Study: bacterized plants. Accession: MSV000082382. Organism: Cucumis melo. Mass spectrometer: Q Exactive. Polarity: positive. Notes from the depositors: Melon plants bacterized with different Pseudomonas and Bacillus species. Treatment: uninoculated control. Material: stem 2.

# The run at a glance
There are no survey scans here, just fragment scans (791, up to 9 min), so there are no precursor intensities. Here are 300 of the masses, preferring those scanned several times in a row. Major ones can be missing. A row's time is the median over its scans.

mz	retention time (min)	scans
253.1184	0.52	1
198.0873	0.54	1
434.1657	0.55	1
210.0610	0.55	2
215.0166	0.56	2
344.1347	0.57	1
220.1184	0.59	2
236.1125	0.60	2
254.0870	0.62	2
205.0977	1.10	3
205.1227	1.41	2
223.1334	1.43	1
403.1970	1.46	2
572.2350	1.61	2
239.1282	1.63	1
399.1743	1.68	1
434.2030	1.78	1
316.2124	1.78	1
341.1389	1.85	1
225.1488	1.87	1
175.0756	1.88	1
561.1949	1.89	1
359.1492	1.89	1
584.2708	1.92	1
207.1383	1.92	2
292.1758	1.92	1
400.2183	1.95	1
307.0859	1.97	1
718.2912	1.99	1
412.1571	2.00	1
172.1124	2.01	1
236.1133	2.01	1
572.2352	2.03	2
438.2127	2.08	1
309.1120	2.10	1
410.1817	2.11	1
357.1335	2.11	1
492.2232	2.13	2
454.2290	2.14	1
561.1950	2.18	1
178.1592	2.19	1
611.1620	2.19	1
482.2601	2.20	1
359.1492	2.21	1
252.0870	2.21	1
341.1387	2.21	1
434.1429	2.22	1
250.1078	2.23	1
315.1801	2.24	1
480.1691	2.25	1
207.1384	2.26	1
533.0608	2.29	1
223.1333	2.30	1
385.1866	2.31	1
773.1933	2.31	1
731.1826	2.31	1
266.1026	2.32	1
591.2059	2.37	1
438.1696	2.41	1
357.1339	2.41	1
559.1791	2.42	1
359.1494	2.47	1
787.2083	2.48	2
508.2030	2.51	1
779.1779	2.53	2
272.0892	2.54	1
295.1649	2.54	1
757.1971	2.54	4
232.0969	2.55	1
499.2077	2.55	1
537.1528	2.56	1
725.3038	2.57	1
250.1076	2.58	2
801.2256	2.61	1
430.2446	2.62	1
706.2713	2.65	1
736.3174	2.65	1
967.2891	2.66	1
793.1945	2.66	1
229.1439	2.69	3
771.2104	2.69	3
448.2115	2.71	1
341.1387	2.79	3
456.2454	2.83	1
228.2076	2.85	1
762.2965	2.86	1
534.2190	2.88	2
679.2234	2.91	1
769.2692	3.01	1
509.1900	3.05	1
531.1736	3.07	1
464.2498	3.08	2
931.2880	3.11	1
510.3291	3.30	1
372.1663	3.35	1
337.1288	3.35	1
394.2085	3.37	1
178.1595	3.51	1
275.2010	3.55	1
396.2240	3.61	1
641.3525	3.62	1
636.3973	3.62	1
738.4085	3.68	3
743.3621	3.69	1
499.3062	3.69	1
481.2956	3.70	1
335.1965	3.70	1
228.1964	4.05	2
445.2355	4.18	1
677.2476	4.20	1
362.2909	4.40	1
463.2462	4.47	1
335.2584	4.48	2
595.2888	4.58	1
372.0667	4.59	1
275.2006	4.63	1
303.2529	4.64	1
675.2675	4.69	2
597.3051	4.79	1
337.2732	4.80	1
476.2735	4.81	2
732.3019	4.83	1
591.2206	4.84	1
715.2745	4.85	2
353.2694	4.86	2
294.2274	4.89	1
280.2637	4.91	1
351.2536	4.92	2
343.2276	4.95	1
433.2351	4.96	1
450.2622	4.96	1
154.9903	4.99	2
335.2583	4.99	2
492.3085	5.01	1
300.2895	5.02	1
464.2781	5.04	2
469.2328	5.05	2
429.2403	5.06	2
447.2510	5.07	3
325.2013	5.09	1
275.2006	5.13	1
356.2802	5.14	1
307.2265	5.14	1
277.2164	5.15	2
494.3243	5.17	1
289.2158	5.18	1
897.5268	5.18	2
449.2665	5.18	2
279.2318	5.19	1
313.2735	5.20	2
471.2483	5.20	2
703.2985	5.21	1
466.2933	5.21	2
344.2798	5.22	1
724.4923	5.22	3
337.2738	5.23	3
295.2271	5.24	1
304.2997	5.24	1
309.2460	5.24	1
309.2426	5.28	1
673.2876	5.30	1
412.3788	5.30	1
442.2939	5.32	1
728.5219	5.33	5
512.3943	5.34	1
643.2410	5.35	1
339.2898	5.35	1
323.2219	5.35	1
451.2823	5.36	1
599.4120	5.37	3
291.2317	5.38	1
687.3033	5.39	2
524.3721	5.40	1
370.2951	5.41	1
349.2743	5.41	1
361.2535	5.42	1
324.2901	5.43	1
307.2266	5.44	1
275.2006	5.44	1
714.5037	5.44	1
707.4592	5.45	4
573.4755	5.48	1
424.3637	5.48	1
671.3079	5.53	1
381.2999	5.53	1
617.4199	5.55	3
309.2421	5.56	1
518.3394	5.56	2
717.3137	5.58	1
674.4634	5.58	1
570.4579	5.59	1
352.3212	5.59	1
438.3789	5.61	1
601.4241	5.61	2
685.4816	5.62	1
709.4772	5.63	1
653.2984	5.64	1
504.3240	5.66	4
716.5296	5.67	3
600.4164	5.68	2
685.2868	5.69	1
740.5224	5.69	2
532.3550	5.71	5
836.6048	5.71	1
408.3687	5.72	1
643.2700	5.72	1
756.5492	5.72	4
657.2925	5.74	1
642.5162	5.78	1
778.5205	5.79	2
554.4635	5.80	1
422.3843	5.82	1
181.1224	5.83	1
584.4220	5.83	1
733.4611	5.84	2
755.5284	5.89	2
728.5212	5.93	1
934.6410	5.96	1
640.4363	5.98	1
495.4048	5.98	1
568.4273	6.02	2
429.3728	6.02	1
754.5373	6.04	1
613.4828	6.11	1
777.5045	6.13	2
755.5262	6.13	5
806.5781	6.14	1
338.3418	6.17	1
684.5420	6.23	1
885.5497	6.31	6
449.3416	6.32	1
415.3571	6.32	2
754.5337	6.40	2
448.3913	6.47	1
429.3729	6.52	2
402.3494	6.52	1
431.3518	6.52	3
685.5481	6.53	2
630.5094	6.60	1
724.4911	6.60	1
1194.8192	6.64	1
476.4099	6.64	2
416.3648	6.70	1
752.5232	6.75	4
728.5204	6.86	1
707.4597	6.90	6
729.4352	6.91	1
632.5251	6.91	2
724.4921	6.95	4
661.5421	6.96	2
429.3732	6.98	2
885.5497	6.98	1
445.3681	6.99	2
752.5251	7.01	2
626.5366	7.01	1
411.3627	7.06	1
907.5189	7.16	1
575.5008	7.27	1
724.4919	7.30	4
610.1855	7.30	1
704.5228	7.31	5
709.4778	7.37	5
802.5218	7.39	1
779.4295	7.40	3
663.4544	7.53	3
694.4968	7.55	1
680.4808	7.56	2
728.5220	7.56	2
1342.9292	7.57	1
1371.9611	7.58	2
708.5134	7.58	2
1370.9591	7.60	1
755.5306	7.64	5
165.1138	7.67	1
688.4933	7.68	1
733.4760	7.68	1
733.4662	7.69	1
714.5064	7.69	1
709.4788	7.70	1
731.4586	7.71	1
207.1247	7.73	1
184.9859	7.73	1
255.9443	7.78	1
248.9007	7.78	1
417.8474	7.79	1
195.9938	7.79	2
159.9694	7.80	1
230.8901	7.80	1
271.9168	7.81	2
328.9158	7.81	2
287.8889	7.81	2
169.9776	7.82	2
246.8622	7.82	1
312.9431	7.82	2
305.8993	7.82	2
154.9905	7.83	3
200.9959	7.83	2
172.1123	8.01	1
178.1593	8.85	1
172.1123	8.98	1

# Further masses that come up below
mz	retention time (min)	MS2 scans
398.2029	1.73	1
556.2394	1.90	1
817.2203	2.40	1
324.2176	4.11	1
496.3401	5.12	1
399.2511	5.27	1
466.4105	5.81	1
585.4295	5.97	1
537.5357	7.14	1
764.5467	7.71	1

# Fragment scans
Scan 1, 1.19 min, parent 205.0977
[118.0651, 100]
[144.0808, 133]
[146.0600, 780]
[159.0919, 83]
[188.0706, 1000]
Tryptophan, C11H12N2O2, [M+H]+, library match (level 2). SMILES NC(Cc1c[nH]c2ccccc12)C(=O)O Could also be O=C(O)CNCc1c[nH]c2ccccc12. Compound class: Indoles and derivatives.
Fragment ions: 188.0706 C11H10NO2+ loss of NH3 | 159.0919 C10H11N2+ loss of CH2O2 | 146.0600 C9H8NO+ loss of C2H5NO | 144.0808 C10H10N+ loss of CH3NO2 | 118.0651 C8H8N+ loss of C3H5NO2

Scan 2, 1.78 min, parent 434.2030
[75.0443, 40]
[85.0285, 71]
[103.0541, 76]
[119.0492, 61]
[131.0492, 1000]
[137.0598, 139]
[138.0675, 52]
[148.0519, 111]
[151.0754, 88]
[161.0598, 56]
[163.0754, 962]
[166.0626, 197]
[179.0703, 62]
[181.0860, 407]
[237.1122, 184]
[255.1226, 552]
[M+NH4]+ of C19H28O10; a weak lead is COc1cc(C=CCO)ccc1OC(CO)COC1OC(CO)C(O)C(O)C1O or something close to it.
Possible structures for C19H28O10 [M+NH4]+ (probability): COc1cc(C=CCO)ccc1OC(CO)COC1OC(CO)C(O)C(O)C1O (0.28) | COc1cc(C=CCOC(CO)COC2OC(CO)C(O)C(O)C2O)ccc1O (0.13) | not listed (0.59)
Fragment ions: 255.1226 C13H19O5+ | 237.1122 C13H17O4+ | 181.0860 C10H13O3+ | 179.0703 C10H11O3+ | 166.0626 C9H10O3+• | 163.0754 C10H11O2+ | 161.0598 C10H9O2+ | 151.0754 C9H11O2+ | 148.0519 C9H8O2+• | 137.0598 C8H9O2+ | 131.0492 C9H7O+ | 119.0492 C8H7O+ | 103.0541 C8H7+ | 85.0285 C4H5O2+ | 75.0443 C3H7O2+

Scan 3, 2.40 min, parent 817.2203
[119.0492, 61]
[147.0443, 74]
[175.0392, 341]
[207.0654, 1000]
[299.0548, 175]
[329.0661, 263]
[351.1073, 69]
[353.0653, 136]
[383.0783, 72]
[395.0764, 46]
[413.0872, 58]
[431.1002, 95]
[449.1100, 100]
[M+H]+ of C38H40O20; a weak lead is 7-O-(6-sinapoylglucosyl)isoorientin, COc1cc(C=CC(=O)OCC2OC(Oc3cc4oc(-c5ccc(O)c(O)c5)cc(=O)c4c(O)c3C3OC(CO)C(O)C(O)C3O)C(O)C(O)C2O)cc(OC)c1O or something close to it. Likely class: Flavonoids.
Possible structures for C38H40O20 [M+H]+ (probability): 7-O-(6-sinapoylglucosyl)isoorientin, COc1cc(C=CC(=O)OCC2OC(Oc3cc4oc(-c5ccc(O)c(O)c5)cc(=O)c4c(O)c3C3OC(CO)C(O)C(O)C3O)C(O)C(O)C2O)cc(OC)c1O (0.27) | not listed (0.73)
Fragment ions: 413.0872 C21H17O9+ | 395.0764 C21H15O8+ | 353.0653 C19H13O7+ | 351.1073 C17H19O8+ | 329.0661 C17H13O7+ | 299.0548 C16H11O6+ | 207.0654 C11H11O4+ | 175.0392 C10H7O3+ | 147.0443 C9H7O2+ | 119.0492 C8H7O+

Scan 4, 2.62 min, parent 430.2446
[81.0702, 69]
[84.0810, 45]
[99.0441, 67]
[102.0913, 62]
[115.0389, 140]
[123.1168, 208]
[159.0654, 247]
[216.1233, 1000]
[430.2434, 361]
[M+H]+ of C21H35NO8, probably COC(=O)CCC(=O)OCCN1C(C)(C)CC(OC(=O)CCC(=O)OC)CC1(C)C. Likely class: Carboxylic acids and derivatives.
Possible structures for C21H35NO8 [M+H]+ (probability): COC(=O)CCC(=O)OCCN1C(C)(C)CC(OC(=O)CCC(=O)OC)CC1(C)C (0.78) | not listed (0.22)
Fragment ions: 430.2434 C21H36NO8+ (precursor) | 216.1233 C10H18NO4+ | 159.0654 C7H11O4+ from *CCOC(=O)CCC(=O)OC | 123.1168 C9H15+ | 115.0389 C5H7O3+ from *C(=O)CCC(=O)OC | 102.0913 C5H12NO+ | 99.0441 C5H7O2+ | 84.0810 C5H10N+ tetrahydropyridinium (piperidine type) | 81.0702 C6H9+

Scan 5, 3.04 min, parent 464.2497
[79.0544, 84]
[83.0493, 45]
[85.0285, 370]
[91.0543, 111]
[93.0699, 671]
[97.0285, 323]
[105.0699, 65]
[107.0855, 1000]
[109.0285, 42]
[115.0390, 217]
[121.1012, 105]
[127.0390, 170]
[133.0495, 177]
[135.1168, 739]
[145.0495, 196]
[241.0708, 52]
[M+NH4]+ of C21H34O10; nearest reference CC1(C)C2CC=C(COC3OC(COC4OCC(O)(CO)C4O)C(O)C(O)C3O)C1C2, or a close isomer. Ambiguous: [(1S,5R)-6,6-Dimethylbicyclo[3.1.1]hept-2-en-2-yl]methyl 6-O-alpha-L-arabinopyranosyl-beta-D-glucopyranoside (CC1(C)C2CC=C(COC3OC(COC4OCC(O)C(O)C4O)C(O)C(O)C3O)C1C2) fits too.
Fragment ions: 241.0708 C11H13O6+ | 145.0495 C6H9O4+ | 135.1168 C10H15+ | 133.0495 C5H9O4+ | 127.0390 C6H7O3+ | 115.0390 C5H7O3+ | 109.0285 C6H5O2+ | 107.0855 C8H11+ | 105.0699 C8H9+ | 97.0285 C5H5O2+ | 93.0699 C7H9+ | 91.0543 C7H7+ | 85.0285 C4H5O2+ | 79.0544 C6H7+

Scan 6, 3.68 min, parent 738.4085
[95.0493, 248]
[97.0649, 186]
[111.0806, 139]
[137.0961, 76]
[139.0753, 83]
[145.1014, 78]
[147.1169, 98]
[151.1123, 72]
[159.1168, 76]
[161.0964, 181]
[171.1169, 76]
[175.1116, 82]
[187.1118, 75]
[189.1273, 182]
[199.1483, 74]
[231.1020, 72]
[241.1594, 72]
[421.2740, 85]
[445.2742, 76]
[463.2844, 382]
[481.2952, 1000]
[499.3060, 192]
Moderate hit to Cucurbitacin B 2-O-beta-D-glucoside, CC(=O)OC(C)(C)C=CC(=O)C(C)(O)C1C(O)CC2(C)C3CC=C4C(CC(OC5OC(CO)C(O)C(O)C5O)C(=O)C4(C)C)C3(C)C(=O)CC12C; C38H56O13 as [M+NH4]+. The formula is firmer than the structure. (Lipids and lipid-like molecules / Steroids and steroid derivatives).
Fragment ions: 481.2952 C30H41O5+ | 421.2740 C28H37O3+ | 241.1594 C17H21O+ | 231.1020 C14H15O3+ | 199.1483 C15H19+ | 189.1273 C13H17O+ | 187.1118 C13H15O+ | 175.1116 C12H15O+ | 171.1169 C13H15+ | 161.0964 C11H13O+ | 159.1168 C12H15+ | 151.1123 C10H15O+ | 147.1169 C11H15+ | 145.1014 C11H13+ | 139.0753 C8H11O2+ | 137.0961 C9H13O+ | 111.0806 C7H11O+ | 97.0649 C6H9O+ | 95.0493 C6H7O+

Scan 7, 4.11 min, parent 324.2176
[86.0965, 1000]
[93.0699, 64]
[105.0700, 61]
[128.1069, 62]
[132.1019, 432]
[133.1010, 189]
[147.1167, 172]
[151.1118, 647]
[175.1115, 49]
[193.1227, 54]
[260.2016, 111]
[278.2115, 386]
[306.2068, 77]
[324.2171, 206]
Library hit: JA-L-Ile; C18H29NO4; [M+H]+; CCC=CCC1C(=O)CCC1CC(=O)NC(C(=O)O)C(C)CC. Stereochemistry is not determined.
Fragment ions: 324.2171 C18H30NO4+ (precursor) | 306.2068 C18H28NO3+ loss of H2O | 278.2115 C17H28NO2+ loss of CH2O2 | 260.2016 C17H26NO+ loss of CH2O2 + H2O | 193.1227 C12H17O2+ | 175.1115 C12H15O+ | 151.1118 C10H15O+ | 147.1167 C11H15+ | 133.1010 C10H13+ | 132.1019 C6H14NO2+ | 128.1069 C7H14NO+ | 105.0700 C8H9+ | 93.0699 C7H9+ | 86.0965 C5H12N+

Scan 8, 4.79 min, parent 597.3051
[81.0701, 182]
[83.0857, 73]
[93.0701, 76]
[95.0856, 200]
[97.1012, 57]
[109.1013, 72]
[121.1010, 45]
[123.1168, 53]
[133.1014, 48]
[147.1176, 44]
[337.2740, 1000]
Tentatively the lipid LPI 18:2 (C27H49O12P, [M+H]+).
Fragment ions: 337.2740 C21H37O3+ | 147.1176 C11H15+ | 133.1014 C10H13+ | 123.1168 C9H15+ | 121.1010 C9H13+ | 109.1013 C8H13+ | 97.1012 C7H13+ | 95.0856 C7H11+ | 93.0701 C7H9+ | 83.0857 C6H11+ | 81.0701 C6H9+

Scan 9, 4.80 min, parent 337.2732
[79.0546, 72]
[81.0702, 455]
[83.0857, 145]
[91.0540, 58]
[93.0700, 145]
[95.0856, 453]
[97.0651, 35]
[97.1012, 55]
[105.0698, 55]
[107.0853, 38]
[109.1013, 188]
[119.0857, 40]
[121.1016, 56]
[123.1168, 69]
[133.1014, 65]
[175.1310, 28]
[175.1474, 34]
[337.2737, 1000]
Tentatively the lipid MG 18:2 (C21H38O4, [M+H-H2O]+).
Fragment ions: 337.2737 C21H37O3+ (precursor) | 175.1474 C13H19+ | 133.1014 C10H13+ | 123.1168 C9H15+ | 121.1016 C9H13+ | 119.0857 C9H11+ | 109.1013 C8H13+ | 107.0853 C8H11+ | 105.0698 C8H9+ | 97.1012 C7H13+ | 97.0651 C6H9O+ | 95.0856 C7H11+ | 93.0700 C7H9+ | 91.0540 C7H7+ | 83.0857 C6H11+ | 81.0702 C6H9+ | 79.0546 C6H7+

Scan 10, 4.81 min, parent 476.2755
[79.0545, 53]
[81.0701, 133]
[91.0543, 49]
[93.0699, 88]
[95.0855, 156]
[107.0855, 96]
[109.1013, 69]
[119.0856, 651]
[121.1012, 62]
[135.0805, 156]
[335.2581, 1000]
LPE 18:3, C23H42NO7P, [M+H]+; lysophosphatidylethanolamine by its class-specific fragments.
Fragment ions: 335.2581 C21H35O3+ | 135.0805 C9H11O+ | 121.1012 C9H13+ | 119.0856 C9H11+ | 109.1013 C8H13+ | 107.0855 C8H11+ | 95.0855 C7H11+ | 93.0699 C7H9+ | 91.0543 C7H7+ | 81.0701 C6H9+ | 79.0545 C6H7+

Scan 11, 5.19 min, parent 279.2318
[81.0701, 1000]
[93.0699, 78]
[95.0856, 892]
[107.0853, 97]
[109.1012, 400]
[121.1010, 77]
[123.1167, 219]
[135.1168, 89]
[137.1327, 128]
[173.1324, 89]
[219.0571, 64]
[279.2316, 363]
[M+H]+ of FA 18:3, C18H30O2; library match, given at the level the spectrum supports. (fatty acid).
Fragment ions: 279.2316 C18H31O2+ (precursor) | 137.1327 C10H17+ | 135.1168 C10H15+ | 123.1167 C9H15+ | 121.1010 C9H13+ | 109.1012 C8H13+ | 107.0853 C8H11+ | 95.0856 C7H11+ | 93.0699 C7H9+ | 81.0701 C6H9+

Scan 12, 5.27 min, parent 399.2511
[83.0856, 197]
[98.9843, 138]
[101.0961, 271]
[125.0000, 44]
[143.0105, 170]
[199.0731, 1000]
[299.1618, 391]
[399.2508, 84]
[M+H]+ of Tri(butoxyethyl)phosphate (C18H39O7P); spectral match. CCCCOCCOP(=O)(OCCOCCCC)OCCOCCCC.
Fragment ions: 399.2508 C18H40O7P+ (precursor) | 299.1618 C12H28O6P+ from *OP(=O)(OCCOCCCC)OCCOCCCC | 199.0731 C6H16O5P+ | 143.0105 C2H8O5P+ | 125.0000 C2H6O4P+ | 101.0961 C6H13O+ from *CCOCCCC | 98.9843 H4O4P+ | 83.0856 C6H11+

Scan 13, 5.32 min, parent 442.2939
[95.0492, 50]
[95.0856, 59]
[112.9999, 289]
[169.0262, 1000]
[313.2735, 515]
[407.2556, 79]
[M+NH4]+ of C20H41O7P; a weak lead is CCCCCCCCCCCCCCCC(=O)OCC(O)COP(=O)(O)OC or something close to it. Likely class: Glycerophospholipids.
Fragment ions: 407.2556 C20H40O6P+ loss of H2O + NH3 | 313.2735 C19H37O3+ | 169.0262 C4H10O5P+ | 112.9999 CH6O4P+ | 95.0856 C7H11+ | 95.0492 C6H7O+

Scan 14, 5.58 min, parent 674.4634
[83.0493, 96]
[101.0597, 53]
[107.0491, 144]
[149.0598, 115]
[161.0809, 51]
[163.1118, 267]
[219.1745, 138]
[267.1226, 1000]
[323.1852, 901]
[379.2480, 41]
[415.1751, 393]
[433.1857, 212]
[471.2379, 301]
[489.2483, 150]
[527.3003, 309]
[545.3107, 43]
[M+NH4]+ of C39H60O8, probably CC(C)(C)c1cc(CCC(=O)OCC(CO)(CO)COC(=O)CCc2cc(C(C)(C)C)c(O)c(C(C)(C)C)c2)cc(C(C)(C)C)c1O. Likely class: Benzene and substituted derivatives.
Possible structures for C39H60O8 [M+NH4]+ (probability): CC(C)(C)c1cc(CCC(=O)OCC(CO)(CO)COC(=O)CCc2cc(C(C)(C)C)c(O)c(C(C)(C)C)c2)cc(C(C)(C)C)c1O (0.77) | not listed (0.23)
Fragment ions: 545.3107 C31H45O8+ | 489.2483 C27H37O8+ | 433.1857 C23H29O8+ | 379.2480 C22H35O5+ | 323.1852 C18H27O5+ | 267.1226 C14H19O5+ | 219.1745 C15H23O+ from *Cc1cc(C(C)(C)C)c(O)c(C(C)(C)C)c1 | 163.1118 C11H15O+ | 161.0809 C7H13O4+ | 149.0598 C9H9O2+ | 107.0491 C7H7O+ hydroxybenzyl | 101.0597 C5H9O2+ | 83.0493 C5H7O+

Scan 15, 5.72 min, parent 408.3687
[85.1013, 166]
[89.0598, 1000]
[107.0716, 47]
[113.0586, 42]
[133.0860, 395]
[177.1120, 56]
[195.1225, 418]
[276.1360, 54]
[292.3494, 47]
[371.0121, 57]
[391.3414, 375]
[M+NH4]+ of C22H46O5; a weak lead is 2-[2-[2-(2-tetradecoxyethoxy)ethoxy]ethoxy]ethanol, CCCCCCCCCCCCCCOCCOCCOCCOCCO or something close to it. Likely class: Organooxygen compounds.
Fragment ions: 391.3414 C22H47O5+ loss of NH3 | 195.1225 C8H19O5+ | 85.1013 C6H13+

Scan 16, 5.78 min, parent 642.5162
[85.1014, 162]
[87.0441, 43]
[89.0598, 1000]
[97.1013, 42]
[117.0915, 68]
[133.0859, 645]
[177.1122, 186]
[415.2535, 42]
[M+NH4]+ of C33H68O10; a weak lead is CCCCCCCCCCCCCCCOCCOCCOCCOCCOCCOCCOCCOCCOCCO or something close to it. Likely class: Organooxygen compounds.
Fragment ions: 415.2535 C18H39O10+ | 177.1122 C8H17O4+ | 133.0859 C6H13O3+ | 117.0915 C6H13O2+ | 97.1013 C7H13+ | 89.0598 C4H9O2+ | 87.0441 C4H7O2+ | 85.1014 C6H13+

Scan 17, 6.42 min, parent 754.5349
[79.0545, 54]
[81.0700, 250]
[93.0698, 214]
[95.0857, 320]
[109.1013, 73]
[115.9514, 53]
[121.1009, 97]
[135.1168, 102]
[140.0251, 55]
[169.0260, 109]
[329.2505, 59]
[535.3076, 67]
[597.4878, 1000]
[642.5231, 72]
Likely the lipid PA 39:5 (C42H73O8P, [M+NH4]+).
Fragment ions: 642.5231 C37H73NO5P+ | 169.0260 C4H10O5P+ | 135.1168 C10H15+ | 121.1009 C9H13+ | 109.1013 C8H13+ | 95.0857 C7H11+ | 93.0698 C7H9+ | 81.0700 C6H9+ | 79.0545 C6H7+

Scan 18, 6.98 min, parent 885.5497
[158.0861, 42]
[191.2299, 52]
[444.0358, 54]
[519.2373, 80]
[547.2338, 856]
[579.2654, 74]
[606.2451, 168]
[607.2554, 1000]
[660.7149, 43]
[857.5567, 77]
[M+H]+ of C55H72N4O6; a weak lead is Pheophytin-b, C=Cc1c(C)c2cc3nc(c4c5[nH]c(cc6nc(cc1[nH]2)C(C=O)=C6CC)c(C)c5C(=O)C4C(=O)OC)C(CCC(=O)OCC=C(C)CCCC(C)CCCC(C)CCCC(C)C)C3C or something close to it. Likely class: Tetrapyrroles and derivatives.
Fragment ions: 857.5567 C54H73N4O5+ loss of CO | 607.2554 C35H35N4O6+ | 547.2338 C33H31N4O4+

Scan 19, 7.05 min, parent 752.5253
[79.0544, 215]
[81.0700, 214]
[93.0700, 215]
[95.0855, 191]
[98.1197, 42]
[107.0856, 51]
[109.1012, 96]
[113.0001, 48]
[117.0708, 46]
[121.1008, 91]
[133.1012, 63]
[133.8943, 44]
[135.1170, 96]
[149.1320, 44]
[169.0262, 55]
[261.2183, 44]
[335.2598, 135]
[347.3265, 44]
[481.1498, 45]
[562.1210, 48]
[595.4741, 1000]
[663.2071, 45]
[M+NH4]+ of C42H71O8P; a weak lead is CCC=CCC=CCC=CCC=CCCCCC(=O)OC(COC(=O)CCCCCCCC=CCC=CCCCCCC)COP(=O)(O)OCC or something close to it.
Fragment ions: 595.4741 C39H63O4+ | 169.0262 C4H10O5P+ | 149.1320 C11H17+ | 135.1170 C10H15+ | 133.1012 C10H13+ | 121.1008 C9H13+ | 117.0708 C9H9+ | 113.0001 CH6O4P+ | 109.1012 C8H13+ | 107.0856 C8H11+ | 95.0855 C7H11+ | 93.0700 C7H9+ | 81.0700 C6H9+ | 79.0544 C6H7+

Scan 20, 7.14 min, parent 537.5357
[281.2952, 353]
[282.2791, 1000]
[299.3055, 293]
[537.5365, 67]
Likely N-[2-(hexadecanoylamino)ethyl]hexadecanamide, CCCCCCCCCCCCCCCC(=O)NCCNC(=O)CCCCCCCCCCCCCCC or a close isomer (C34H68N2O2, [M+H]+).
Fragment ions: 537.5365 C34H69N2O2+ (precursor) | 299.3055 C18H39N2O+ | 282.2791 C18H36NO+ | 281.2952 C18H37N2+

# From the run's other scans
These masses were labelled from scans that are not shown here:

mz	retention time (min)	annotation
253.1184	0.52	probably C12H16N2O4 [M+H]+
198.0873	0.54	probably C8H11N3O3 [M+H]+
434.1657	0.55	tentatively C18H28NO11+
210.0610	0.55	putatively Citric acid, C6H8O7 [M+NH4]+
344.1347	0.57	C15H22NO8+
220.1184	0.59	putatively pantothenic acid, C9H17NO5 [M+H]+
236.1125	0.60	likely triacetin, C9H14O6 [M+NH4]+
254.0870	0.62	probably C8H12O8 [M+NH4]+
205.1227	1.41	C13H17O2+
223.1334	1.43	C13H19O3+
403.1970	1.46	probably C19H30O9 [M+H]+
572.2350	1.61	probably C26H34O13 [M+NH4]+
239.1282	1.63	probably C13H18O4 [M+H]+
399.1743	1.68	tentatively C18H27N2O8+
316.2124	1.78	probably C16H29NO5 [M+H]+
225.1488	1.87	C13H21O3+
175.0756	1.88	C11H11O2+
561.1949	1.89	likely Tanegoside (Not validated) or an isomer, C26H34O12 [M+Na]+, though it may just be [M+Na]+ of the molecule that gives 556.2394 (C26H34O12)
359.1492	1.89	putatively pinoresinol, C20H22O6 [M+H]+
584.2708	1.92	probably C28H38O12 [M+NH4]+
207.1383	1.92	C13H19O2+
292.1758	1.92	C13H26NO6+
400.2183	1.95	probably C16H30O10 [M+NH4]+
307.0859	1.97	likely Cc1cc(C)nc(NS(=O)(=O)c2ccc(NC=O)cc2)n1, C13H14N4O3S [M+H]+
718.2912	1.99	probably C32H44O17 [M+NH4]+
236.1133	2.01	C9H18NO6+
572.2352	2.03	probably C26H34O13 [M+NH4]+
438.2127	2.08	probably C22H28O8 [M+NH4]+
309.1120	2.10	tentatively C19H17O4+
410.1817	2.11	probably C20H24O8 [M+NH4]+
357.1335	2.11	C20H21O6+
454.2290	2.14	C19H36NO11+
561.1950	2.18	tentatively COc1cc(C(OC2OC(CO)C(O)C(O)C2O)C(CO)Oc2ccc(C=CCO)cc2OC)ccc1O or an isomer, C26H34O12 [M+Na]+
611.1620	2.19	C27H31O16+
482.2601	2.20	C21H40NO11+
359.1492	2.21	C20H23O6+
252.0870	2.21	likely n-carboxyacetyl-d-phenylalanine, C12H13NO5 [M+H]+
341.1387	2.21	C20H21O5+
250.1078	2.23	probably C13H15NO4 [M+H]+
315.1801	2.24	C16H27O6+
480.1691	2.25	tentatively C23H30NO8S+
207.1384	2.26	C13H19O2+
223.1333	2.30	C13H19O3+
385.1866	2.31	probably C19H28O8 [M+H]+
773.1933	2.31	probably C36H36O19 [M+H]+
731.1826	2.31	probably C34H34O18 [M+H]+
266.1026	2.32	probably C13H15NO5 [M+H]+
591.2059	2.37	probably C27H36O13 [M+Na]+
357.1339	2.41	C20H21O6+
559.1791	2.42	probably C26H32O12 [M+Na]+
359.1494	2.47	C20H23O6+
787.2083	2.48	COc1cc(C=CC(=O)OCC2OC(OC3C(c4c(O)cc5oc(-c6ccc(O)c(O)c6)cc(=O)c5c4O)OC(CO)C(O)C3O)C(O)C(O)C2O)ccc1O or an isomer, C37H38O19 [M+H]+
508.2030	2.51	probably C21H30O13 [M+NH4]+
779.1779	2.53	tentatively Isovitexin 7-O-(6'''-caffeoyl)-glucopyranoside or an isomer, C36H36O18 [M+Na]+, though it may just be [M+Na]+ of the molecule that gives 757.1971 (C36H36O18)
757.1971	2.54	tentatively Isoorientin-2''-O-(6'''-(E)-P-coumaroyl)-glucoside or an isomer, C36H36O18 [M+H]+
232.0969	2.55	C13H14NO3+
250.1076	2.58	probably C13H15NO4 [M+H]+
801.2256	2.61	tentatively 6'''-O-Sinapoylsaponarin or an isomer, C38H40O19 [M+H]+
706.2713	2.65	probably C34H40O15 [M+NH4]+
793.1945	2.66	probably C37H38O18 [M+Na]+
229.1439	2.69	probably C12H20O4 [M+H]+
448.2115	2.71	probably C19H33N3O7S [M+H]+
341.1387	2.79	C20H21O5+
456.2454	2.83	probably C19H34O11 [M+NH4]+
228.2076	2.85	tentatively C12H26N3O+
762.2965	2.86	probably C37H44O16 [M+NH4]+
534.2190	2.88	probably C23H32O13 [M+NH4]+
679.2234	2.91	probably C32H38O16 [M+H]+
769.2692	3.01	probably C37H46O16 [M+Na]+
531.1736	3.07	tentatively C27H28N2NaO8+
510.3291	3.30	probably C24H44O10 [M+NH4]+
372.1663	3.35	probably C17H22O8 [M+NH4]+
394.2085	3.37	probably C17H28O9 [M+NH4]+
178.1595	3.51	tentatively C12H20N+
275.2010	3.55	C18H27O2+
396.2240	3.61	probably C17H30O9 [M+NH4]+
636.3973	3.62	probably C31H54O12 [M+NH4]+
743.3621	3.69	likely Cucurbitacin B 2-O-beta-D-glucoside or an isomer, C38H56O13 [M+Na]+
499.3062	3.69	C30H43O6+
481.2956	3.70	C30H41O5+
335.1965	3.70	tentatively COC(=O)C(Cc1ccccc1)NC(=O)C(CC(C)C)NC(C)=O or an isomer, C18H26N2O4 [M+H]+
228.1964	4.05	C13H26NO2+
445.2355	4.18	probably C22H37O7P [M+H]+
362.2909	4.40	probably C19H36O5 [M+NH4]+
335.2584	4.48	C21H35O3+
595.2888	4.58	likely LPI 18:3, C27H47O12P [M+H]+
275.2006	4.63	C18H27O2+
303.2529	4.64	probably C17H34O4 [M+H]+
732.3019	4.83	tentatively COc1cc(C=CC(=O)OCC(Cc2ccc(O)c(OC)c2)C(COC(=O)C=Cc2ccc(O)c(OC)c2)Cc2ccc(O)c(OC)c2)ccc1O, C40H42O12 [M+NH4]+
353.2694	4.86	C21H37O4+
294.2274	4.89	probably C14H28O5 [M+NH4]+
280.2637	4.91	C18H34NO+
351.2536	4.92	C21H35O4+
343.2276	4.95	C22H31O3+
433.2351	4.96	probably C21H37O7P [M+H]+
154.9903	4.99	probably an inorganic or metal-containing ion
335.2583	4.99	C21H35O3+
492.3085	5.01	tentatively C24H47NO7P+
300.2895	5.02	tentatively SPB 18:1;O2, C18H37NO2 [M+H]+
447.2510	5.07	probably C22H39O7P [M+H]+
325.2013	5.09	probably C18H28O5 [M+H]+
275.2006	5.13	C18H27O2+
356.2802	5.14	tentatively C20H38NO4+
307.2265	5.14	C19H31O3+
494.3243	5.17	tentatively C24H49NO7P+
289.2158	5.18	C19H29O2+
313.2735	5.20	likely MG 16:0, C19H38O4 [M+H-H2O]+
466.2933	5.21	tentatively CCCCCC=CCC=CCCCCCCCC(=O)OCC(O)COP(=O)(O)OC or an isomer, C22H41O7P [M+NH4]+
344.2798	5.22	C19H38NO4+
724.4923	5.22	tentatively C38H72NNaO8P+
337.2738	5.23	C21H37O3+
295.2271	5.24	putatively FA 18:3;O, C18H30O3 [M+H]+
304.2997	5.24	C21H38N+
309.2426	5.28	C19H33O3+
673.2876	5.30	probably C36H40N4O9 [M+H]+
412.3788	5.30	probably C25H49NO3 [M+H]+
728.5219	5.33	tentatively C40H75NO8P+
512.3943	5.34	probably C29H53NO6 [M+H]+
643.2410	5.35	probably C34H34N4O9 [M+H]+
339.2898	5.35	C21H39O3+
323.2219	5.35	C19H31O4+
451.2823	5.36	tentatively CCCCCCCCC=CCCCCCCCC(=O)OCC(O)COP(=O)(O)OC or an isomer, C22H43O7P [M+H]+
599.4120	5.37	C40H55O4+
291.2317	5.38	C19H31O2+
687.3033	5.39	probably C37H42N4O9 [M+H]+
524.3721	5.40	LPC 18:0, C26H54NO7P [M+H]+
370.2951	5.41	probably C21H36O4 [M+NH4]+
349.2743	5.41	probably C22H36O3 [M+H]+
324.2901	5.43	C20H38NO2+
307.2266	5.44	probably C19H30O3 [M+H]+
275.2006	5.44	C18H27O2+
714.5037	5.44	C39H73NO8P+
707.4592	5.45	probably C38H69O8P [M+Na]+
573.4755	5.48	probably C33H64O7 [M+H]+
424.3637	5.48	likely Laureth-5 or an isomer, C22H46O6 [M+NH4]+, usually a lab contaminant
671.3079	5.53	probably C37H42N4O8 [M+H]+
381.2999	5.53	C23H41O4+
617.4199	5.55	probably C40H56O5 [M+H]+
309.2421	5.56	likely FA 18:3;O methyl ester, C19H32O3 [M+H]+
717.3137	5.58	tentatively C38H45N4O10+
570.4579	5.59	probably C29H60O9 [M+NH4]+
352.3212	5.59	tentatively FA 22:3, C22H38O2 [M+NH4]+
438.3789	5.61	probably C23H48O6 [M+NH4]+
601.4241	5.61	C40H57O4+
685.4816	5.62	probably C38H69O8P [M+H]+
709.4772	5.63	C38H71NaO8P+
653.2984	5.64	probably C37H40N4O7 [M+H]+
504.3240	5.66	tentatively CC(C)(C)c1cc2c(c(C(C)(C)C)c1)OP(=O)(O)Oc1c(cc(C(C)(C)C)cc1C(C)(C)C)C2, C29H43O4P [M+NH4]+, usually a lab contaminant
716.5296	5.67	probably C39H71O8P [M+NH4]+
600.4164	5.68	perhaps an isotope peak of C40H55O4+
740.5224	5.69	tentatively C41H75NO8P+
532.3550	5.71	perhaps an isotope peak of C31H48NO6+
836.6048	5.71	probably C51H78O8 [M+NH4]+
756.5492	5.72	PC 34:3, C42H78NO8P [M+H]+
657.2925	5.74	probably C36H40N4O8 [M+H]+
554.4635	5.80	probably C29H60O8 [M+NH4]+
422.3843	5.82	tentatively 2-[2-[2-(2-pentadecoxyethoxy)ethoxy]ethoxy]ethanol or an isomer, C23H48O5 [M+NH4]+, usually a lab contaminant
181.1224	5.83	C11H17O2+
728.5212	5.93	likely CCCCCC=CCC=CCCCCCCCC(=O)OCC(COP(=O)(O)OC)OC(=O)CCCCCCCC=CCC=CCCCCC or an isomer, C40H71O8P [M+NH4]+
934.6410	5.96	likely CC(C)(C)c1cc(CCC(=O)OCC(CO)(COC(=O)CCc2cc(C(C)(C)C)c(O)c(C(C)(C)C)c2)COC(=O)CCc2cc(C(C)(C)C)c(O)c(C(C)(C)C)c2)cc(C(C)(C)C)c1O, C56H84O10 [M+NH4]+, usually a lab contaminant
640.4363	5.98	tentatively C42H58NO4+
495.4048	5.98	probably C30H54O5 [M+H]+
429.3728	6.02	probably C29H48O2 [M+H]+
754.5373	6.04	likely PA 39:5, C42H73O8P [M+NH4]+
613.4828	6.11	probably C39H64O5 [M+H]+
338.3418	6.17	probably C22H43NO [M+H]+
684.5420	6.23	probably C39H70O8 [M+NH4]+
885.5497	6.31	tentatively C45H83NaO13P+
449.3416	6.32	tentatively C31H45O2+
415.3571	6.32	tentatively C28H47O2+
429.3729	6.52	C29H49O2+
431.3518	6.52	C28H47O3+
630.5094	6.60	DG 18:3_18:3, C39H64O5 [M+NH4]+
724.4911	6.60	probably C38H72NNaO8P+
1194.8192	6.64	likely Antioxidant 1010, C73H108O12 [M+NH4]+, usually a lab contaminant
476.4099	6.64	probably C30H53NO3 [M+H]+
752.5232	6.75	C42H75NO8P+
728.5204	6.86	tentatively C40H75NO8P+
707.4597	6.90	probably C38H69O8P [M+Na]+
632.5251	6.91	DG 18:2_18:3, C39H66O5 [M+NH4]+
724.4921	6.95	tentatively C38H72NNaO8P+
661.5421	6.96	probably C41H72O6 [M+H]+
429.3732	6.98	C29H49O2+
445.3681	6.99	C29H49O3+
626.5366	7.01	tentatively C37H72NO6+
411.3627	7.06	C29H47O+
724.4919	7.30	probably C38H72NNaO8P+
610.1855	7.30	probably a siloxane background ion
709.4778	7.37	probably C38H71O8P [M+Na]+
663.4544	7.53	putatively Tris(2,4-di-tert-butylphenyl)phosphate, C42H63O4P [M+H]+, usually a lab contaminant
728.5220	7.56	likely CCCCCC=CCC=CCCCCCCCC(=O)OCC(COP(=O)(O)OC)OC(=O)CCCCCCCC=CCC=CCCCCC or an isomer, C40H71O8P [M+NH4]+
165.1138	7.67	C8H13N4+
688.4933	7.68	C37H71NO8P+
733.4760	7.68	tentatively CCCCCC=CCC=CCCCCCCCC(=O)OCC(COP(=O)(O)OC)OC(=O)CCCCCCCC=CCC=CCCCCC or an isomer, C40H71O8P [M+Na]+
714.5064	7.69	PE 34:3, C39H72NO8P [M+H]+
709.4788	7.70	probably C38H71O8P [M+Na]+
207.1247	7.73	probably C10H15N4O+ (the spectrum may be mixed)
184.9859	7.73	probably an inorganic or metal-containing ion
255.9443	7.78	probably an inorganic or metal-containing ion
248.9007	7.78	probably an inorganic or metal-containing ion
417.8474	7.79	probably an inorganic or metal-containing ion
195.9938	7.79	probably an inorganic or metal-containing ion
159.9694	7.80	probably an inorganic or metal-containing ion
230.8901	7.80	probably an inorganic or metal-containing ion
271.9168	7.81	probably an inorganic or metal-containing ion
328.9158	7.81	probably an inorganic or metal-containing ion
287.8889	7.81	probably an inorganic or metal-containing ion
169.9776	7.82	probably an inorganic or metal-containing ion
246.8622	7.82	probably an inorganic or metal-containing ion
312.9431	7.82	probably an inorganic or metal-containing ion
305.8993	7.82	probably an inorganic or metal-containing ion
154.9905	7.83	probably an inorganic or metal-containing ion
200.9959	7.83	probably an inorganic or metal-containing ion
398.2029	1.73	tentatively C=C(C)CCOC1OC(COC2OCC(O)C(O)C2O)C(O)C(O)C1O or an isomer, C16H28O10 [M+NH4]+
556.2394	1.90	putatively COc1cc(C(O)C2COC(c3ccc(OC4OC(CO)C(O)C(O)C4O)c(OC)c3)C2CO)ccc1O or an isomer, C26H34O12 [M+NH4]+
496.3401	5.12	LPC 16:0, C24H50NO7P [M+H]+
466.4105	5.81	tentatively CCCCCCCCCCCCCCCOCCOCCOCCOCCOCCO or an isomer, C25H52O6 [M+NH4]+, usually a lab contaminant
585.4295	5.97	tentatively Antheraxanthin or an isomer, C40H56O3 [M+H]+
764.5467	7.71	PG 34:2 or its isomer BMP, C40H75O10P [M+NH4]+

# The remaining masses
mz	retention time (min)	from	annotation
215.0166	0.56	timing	probably [M+Na]+ of the molecule that gives 210.0610 (putatively Citric acid)
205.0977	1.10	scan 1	putatively Tryptophan or an isomer, C11H12N2O2 [M+H]+
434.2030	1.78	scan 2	tentatively COc1cc(C=CCO)ccc1OC(CO)COC1OC(CO)C(O)C(O)C1O or an isomer, C19H28O10 [M+NH4]+
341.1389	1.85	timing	probably [M+H-H2O]+ of the molecule that gives 359.1492 (putatively pinoresinol)
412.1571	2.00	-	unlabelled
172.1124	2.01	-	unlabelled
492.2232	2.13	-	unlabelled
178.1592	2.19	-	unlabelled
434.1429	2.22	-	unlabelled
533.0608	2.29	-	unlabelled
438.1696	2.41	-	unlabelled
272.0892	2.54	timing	probably [M+Na]+ of the molecule that gives 250.1076 (C13H15NO4)
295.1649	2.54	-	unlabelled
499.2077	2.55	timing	probably [2M+H]+ of the molecule that gives 250.1076 (C13H15NO4)
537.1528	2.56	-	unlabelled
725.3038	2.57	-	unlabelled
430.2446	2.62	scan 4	likely COC(=O)CCC(=O)OCCN1C(C)(C)CC(OC(=O)CCC(=O)OC)CC1(C)C, C21H35NO8 [M+H]+, usually a lab contaminant
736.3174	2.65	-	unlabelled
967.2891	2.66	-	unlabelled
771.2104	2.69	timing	probably [M+H]+ of the molecule that gives 793.1945 (C37H38O18)
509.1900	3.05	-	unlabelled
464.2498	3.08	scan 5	tentatively CC1(C)C2CC=C(COC3OC(COC4OCC(O)(CO)C4O)C(O)C(O)C3O)C1C2 or an isomer, C21H34O10 [M+NH4]+
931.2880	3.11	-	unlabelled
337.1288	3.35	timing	probably [M+H-H2O]+ of the molecule that gives 372.1663 (C17H22O8)
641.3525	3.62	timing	probably [M+Na]+ of the molecule that gives 636.3973 (C31H54O12)
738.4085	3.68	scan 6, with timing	probably [M+NH4]+ of the molecule that gives 743.3621 (likely Cucurbitacin B 2-O-beta-D-glucoside or an isomer)
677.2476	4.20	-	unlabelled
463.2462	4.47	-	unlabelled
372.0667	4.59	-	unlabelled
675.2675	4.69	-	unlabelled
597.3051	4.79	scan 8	tentatively LPI 18:2, C27H49O12P [M+H]+
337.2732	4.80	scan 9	tentatively MG 18:2, C21H38O4 [M+H-H2O]+
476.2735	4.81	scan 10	LPE 18:3, C23H42NO7P [M+H]+
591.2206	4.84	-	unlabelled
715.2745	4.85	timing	probably [M+H]+ of the molecule that gives 732.3019 (C40H42O12)
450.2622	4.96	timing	probably [M+NH4]+ of the molecule that gives 433.2351 (C21H37O7P)
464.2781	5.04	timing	probably [M+NH4]+ of the molecule that gives 447.2510 (C22H39O7P)
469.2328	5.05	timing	probably [M+Na]+ of the molecule that gives 447.2510 (C22H39O7P)
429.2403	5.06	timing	probably [M+H-H2O]+ of the molecule that gives 447.2510 (C22H39O7P)
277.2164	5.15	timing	probably [M+H-H2O]+ of the molecule that gives 295.2271 (putatively FA 18:3;O)
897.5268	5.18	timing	probably [2M+H]+ of the molecule that gives 466.2933 (tentatively CCCCCC=CCC=CCCCCCCCC(=O)OCC(O)COP(=O)(O)OC or an isomer)
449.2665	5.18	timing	probably [M+H]+ of the molecule that gives 466.2933 (tentatively CCCCCC=CCC=CCCCCCCCC(=O)OCC(O)COP(=O)(O)OC or an isomer)
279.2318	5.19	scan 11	putatively FA 18:3, C18H30O2 [M+H]+
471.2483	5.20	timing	probably [M+Na]+ of the molecule that gives 466.2933 (tentatively CCCCCC=CCC=CCCCCCCCC(=O)OCC(O)COP(=O)(O)OC or an isomer)
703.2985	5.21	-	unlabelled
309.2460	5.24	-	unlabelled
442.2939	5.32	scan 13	tentatively CCCCCCCCCCCCCCCC(=O)OCC(O)COP(=O)(O)OC or an isomer, C20H41O7P [M+NH4]+
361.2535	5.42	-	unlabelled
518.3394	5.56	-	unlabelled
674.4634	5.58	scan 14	likely CC(C)(C)c1cc(CCC(=O)OCC(CO)(CO)COC(=O)CCc2cc(C(C)(C)C)c(O)c(C(C)(C)C)c2)cc(C(C)(C)C)c1O, C39H60O8 [M+NH4]+, usually a lab contaminant
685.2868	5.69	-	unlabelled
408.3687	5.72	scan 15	tentatively 2-[2-[2-(2-tetradecoxyethoxy)ethoxy]ethoxy]ethanol or an isomer, C22H46O5 [M+NH4]+, usually a lab contaminant
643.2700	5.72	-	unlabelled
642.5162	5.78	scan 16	tentatively CCCCCCCCCCCCCCCOCCOCCOCCOCCOCCOCCOCCOCCOCCO or an isomer, C33H68O10 [M+NH4]+, usually a lab contaminant
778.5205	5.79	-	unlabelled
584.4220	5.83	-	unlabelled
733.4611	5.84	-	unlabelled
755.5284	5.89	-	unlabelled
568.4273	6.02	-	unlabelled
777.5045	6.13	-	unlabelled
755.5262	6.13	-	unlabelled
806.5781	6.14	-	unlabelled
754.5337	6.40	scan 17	likely PA 39:5, C42H73O8P [M+NH4]+
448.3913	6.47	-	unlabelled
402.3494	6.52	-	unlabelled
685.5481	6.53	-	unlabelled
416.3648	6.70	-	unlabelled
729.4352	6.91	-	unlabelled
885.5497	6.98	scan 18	tentatively Pheophytin-b or an isomer, C55H72N4O6 [M+H]+
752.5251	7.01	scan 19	tentatively CCC=CCC=CCC=CCC=CCCCCC(=O)OC(COC(=O)CCCCCCCC=CCC=CCCCCCC)COP(=O)(O)OCC or an isomer, C42H71O8P [M+NH4]+
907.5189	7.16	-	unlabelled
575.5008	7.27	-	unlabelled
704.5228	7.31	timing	probably [M+NH4]+ of the molecule that gives 709.4778 (C38H71O8P)
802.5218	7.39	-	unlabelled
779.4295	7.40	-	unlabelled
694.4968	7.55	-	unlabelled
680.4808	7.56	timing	probably [M+NH4]+ of the molecule that gives 663.4544 (putatively Tris(2,4-di-tert-butylphenyl)phosphate), usually a lab contaminant
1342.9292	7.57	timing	probably [2M+NH4]+ of the molecule that gives 663.4544 (putatively Tris(2,4-di-tert-butylphenyl)phosphate), usually a lab contaminant
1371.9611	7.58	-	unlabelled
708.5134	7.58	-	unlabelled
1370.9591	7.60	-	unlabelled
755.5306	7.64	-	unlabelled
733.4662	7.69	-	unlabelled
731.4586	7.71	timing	probably [M+2Na-H]+ of the molecule that gives 709.4788 (C38H71O8P)
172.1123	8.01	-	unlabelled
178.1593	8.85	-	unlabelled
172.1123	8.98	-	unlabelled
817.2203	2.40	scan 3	tentatively 7-O-(6-sinapoylglucosyl)isoorientin or an isomer, C38H40O20 [M+H]+
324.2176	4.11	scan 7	putatively JA-L-Ile or an isomer, C18H29NO4 [M+H]+
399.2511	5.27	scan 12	putatively Tri(butoxyethyl)phosphate, C18H39O7P [M+H]+, usually a lab contaminant
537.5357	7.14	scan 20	likely N-[2-(hexadecanoylamino)ethyl]hexadecanamide or an isomer, C34H68N2O2 [M+H]+, usually a lab contaminant

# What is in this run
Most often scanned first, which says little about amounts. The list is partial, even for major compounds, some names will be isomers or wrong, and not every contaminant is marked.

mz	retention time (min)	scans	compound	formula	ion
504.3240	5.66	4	tentatively CC(C)(C)c1cc2c(c(C(C)(C)C)c1)OP(=O)(O)Oc1c(cc(C(C)(C)C)cc1C(C)(C)C)C2, usually a lab contaminant	C29H43O4P	[M+NH4]+
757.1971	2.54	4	tentatively Isoorientin-2''-O-(6'''-(E)-P-coumaroyl)-glucoside or an isomer	C36H36O18	[M+H]+
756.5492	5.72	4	PC 34:3	C42H78NO8P	[M+H]+
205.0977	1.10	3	putatively Tryptophan or an isomer	C11H12N2O2	[M+H]+
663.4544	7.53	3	putatively Tris(2,4-di-tert-butylphenyl)phosphate, usually a lab contaminant	C42H63O4P	[M+H]+
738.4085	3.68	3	likely Cucurbitacin B 2-O-beta-D-glucoside or an isomer	C38H56O13	probably [M+NH4]+
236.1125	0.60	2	likely triacetin	C9H14O6	[M+NH4]+
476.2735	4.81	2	LPE 18:3	C23H42NO7P	[M+H]+
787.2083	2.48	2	COc1cc(C=CC(=O)OCC2OC(OC3C(c4c(O)cc5oc(-c6ccc(O)c(O)c6)cc(=O)c5c4O)OC(CO)C(O)C3O)C(O)C(O)C2O)ccc1O or an isomer	C37H38O19	[M+H]+
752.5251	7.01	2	tentatively CCC=CCC=CCC=CCC=CCCCCC(=O)OC(COC(=O)CCCCCCCC=CCC=CCCCCCC)COP(=O)(O)OCC or an isomer	C42H71O8P	[M+NH4]+
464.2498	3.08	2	tentatively CC1(C)C2CC=C(COC3OC(COC4OCC(O)(CO)C4O)C(O)C(O)C3O)C1C2 or an isomer	C21H34O10	[M+NH4]+
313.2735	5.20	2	likely MG 16:0	C19H38O4	[M+H-H2O]+
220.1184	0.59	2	putatively pantothenic acid	C9H17NO5	[M+H]+
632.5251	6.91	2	DG 18:2_18:3	C39H66O5	[M+NH4]+
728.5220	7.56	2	likely CCCCCC=CCC=CCCCCCCCC(=O)OCC(COP(=O)(O)OC)OC(=O)CCCCCCCC=CCC=CCCCCC or an isomer	C40H71O8P	[M+NH4]+
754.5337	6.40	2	likely PA 39:5	C42H73O8P	[M+NH4]+
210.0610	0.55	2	putatively Citric acid	C6H8O7	[M+NH4]+
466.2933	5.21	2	tentatively CCCCCC=CCC=CCCCCCCCC(=O)OCC(O)COP(=O)(O)OC or an isomer	C22H41O7P	[M+NH4]+
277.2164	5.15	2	putatively FA 18:3;O	C18H30O3	probably [M+H-H2O]+
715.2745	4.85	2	tentatively COc1cc(C=CC(=O)OCC(Cc2ccc(O)c(OC)c2)C(COC(=O)C=Cc2ccc(O)c(OC)c2)Cc2ccc(O)c(OC)c2)ccc1O	C40H42O12	probably [M+H]+
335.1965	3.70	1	tentatively COC(=O)C(Cc1ccccc1)NC(=O)C(CC(C)C)NC(C)=O or an isomer	C18H26N2O4	[M+H]+
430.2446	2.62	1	likely COC(=O)CCC(=O)OCCN1C(C)(C)CC(OC(=O)CCC(=O)OC)CC1(C)C, usually a lab contaminant	C21H35NO8	[M+H]+
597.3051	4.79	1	tentatively LPI 18:2	C27H49O12P	[M+H]+
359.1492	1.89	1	putatively pinoresinol	C20H22O6	[M+H]+
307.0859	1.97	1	likely Cc1cc(C)nc(NS(=O)(=O)c2ccc(NC=O)cc2)n1	C13H14N4O3S	[M+H]+
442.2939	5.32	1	tentatively CCCCCCCCCCCCCCCC(=O)OCC(O)COP(=O)(O)OC or an isomer	C20H41O7P	[M+NH4]+
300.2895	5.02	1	tentatively SPB 18:1;O2	C18H37NO2	[M+H]+
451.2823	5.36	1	tentatively CCCCCCCCC=CCCCCCCCC(=O)OCC(O)COP(=O)(O)OC or an isomer	C22H43O7P	[M+H]+
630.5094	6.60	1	DG 18:3_18:3	C39H64O5	[M+NH4]+
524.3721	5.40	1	LPC 18:0	C26H54NO7P	[M+H]+
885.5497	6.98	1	tentatively Pheophytin-b or an isomer	C55H72N4O6	[M+H]+
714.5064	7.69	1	PE 34:3	C39H72NO8P	[M+H]+
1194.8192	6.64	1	likely Antioxidant 1010, usually a lab contaminant	C73H108O12	[M+NH4]+
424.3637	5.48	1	likely Laureth-5 or an isomer, usually a lab contaminant	C22H46O6	[M+NH4]+
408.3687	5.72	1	tentatively 2-[2-[2-(2-tetradecoxyethoxy)ethoxy]ethoxy]ethanol or an isomer, usually a lab contaminant	C22H46O5	[M+NH4]+
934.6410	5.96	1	likely CC(C)(C)c1cc(CCC(=O)OCC(CO)(COC(=O)CCc2cc(C(C)(C)C)c(O)c(C(C)(C)C)c2)COC(=O)CCc2cc(C(C)(C)C)c(O)c(C(C)(C)C)c2)cc(C(C)(C)C)c1O, usually a lab contaminant	C56H84O10	[M+NH4]+
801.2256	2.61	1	tentatively 6'''-O-Sinapoylsaponarin or an isomer	C38H40O19	[M+H]+
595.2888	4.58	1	likely LPI 18:3	C27H47O12P	[M+H]+
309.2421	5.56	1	likely FA 18:3;O methyl ester	C19H32O3	[M+H]+
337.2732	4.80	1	tentatively MG 18:2	C21H38O4	[M+H-H2O]+
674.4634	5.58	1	likely CC(C)(C)c1cc(CCC(=O)OCC(CO)(CO)COC(=O)CCc2cc(C(C)(C)C)c(O)c(C(C)(C)C)c2)cc(C(C)(C)C)c1O, usually a lab contaminant	C39H60O8	[M+NH4]+
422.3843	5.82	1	tentatively 2-[2-[2-(2-pentadecoxyethoxy)ethoxy]ethoxy]ethanol or an isomer, usually a lab contaminant	C23H48O5	[M+NH4]+
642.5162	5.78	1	tentatively CCCCCCCCCCCCCCCOCCOCCOCCOCCOCCOCCOCCOCCOCCO or an isomer, usually a lab contaminant	C33H68O10	[M+NH4]+
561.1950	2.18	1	tentatively COc1cc(C(OC2OC(CO)C(O)C(O)C2O)C(CO)Oc2ccc(C=CCO)cc2OC)ccc1O or an isomer	C26H34O12	[M+Na]+
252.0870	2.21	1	likely n-carboxyacetyl-d-phenylalanine	C12H13NO5	[M+H]+
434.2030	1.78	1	tentatively COc1cc(C=CCO)ccc1OC(CO)COC1OC(CO)C(O)C(O)C1O or an isomer	C19H28O10	[M+NH4]+
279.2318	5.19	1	putatively FA 18:3	C18H30O2	[M+H]+
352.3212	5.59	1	tentatively FA 22:3	C22H38O2	[M+NH4]+
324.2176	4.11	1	putatively JA-L-Ile or an isomer	C18H29NO4	[M+H]+
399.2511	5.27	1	putatively Tri(butoxyethyl)phosphate, usually a lab contaminant	C18H39O7P	[M+H]+
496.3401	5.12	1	LPC 16:0	C24H50NO7P	[M+H]+
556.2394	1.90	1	putatively COc1cc(C(O)C2COC(c3ccc(OC4OC(CO)C(O)C(O)C4O)c(OC)c3)C2CO)ccc1O or an isomer	C26H34O12	[M+NH4]+
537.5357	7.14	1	likely N-[2-(hexadecanoylamino)ethyl]hexadecanamide or an isomer, usually a lab contaminant	C34H68N2O2	[M+H]+
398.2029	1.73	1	tentatively C=C(C)CCOC1OC(COC2OCC(O)C(O)C2O)C(O)C(O)C1O or an isomer	C16H28O10	[M+NH4]+
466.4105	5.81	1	tentatively CCCCCCCCCCCCCCCOCCOCCOCCOCCOCCO or an isomer, usually a lab contaminant	C25H52O6	[M+NH4]+
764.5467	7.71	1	PG 34:2 or its isomer BMP	C40H75O10P	[M+NH4]+
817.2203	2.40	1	tentatively 7-O-(6-sinapoylglucosyl)isoorientin or an isomer	C38H40O20	[M+H]+
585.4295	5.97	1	tentatively Antheraxanthin or an isomer	C40H56O3	[M+H]+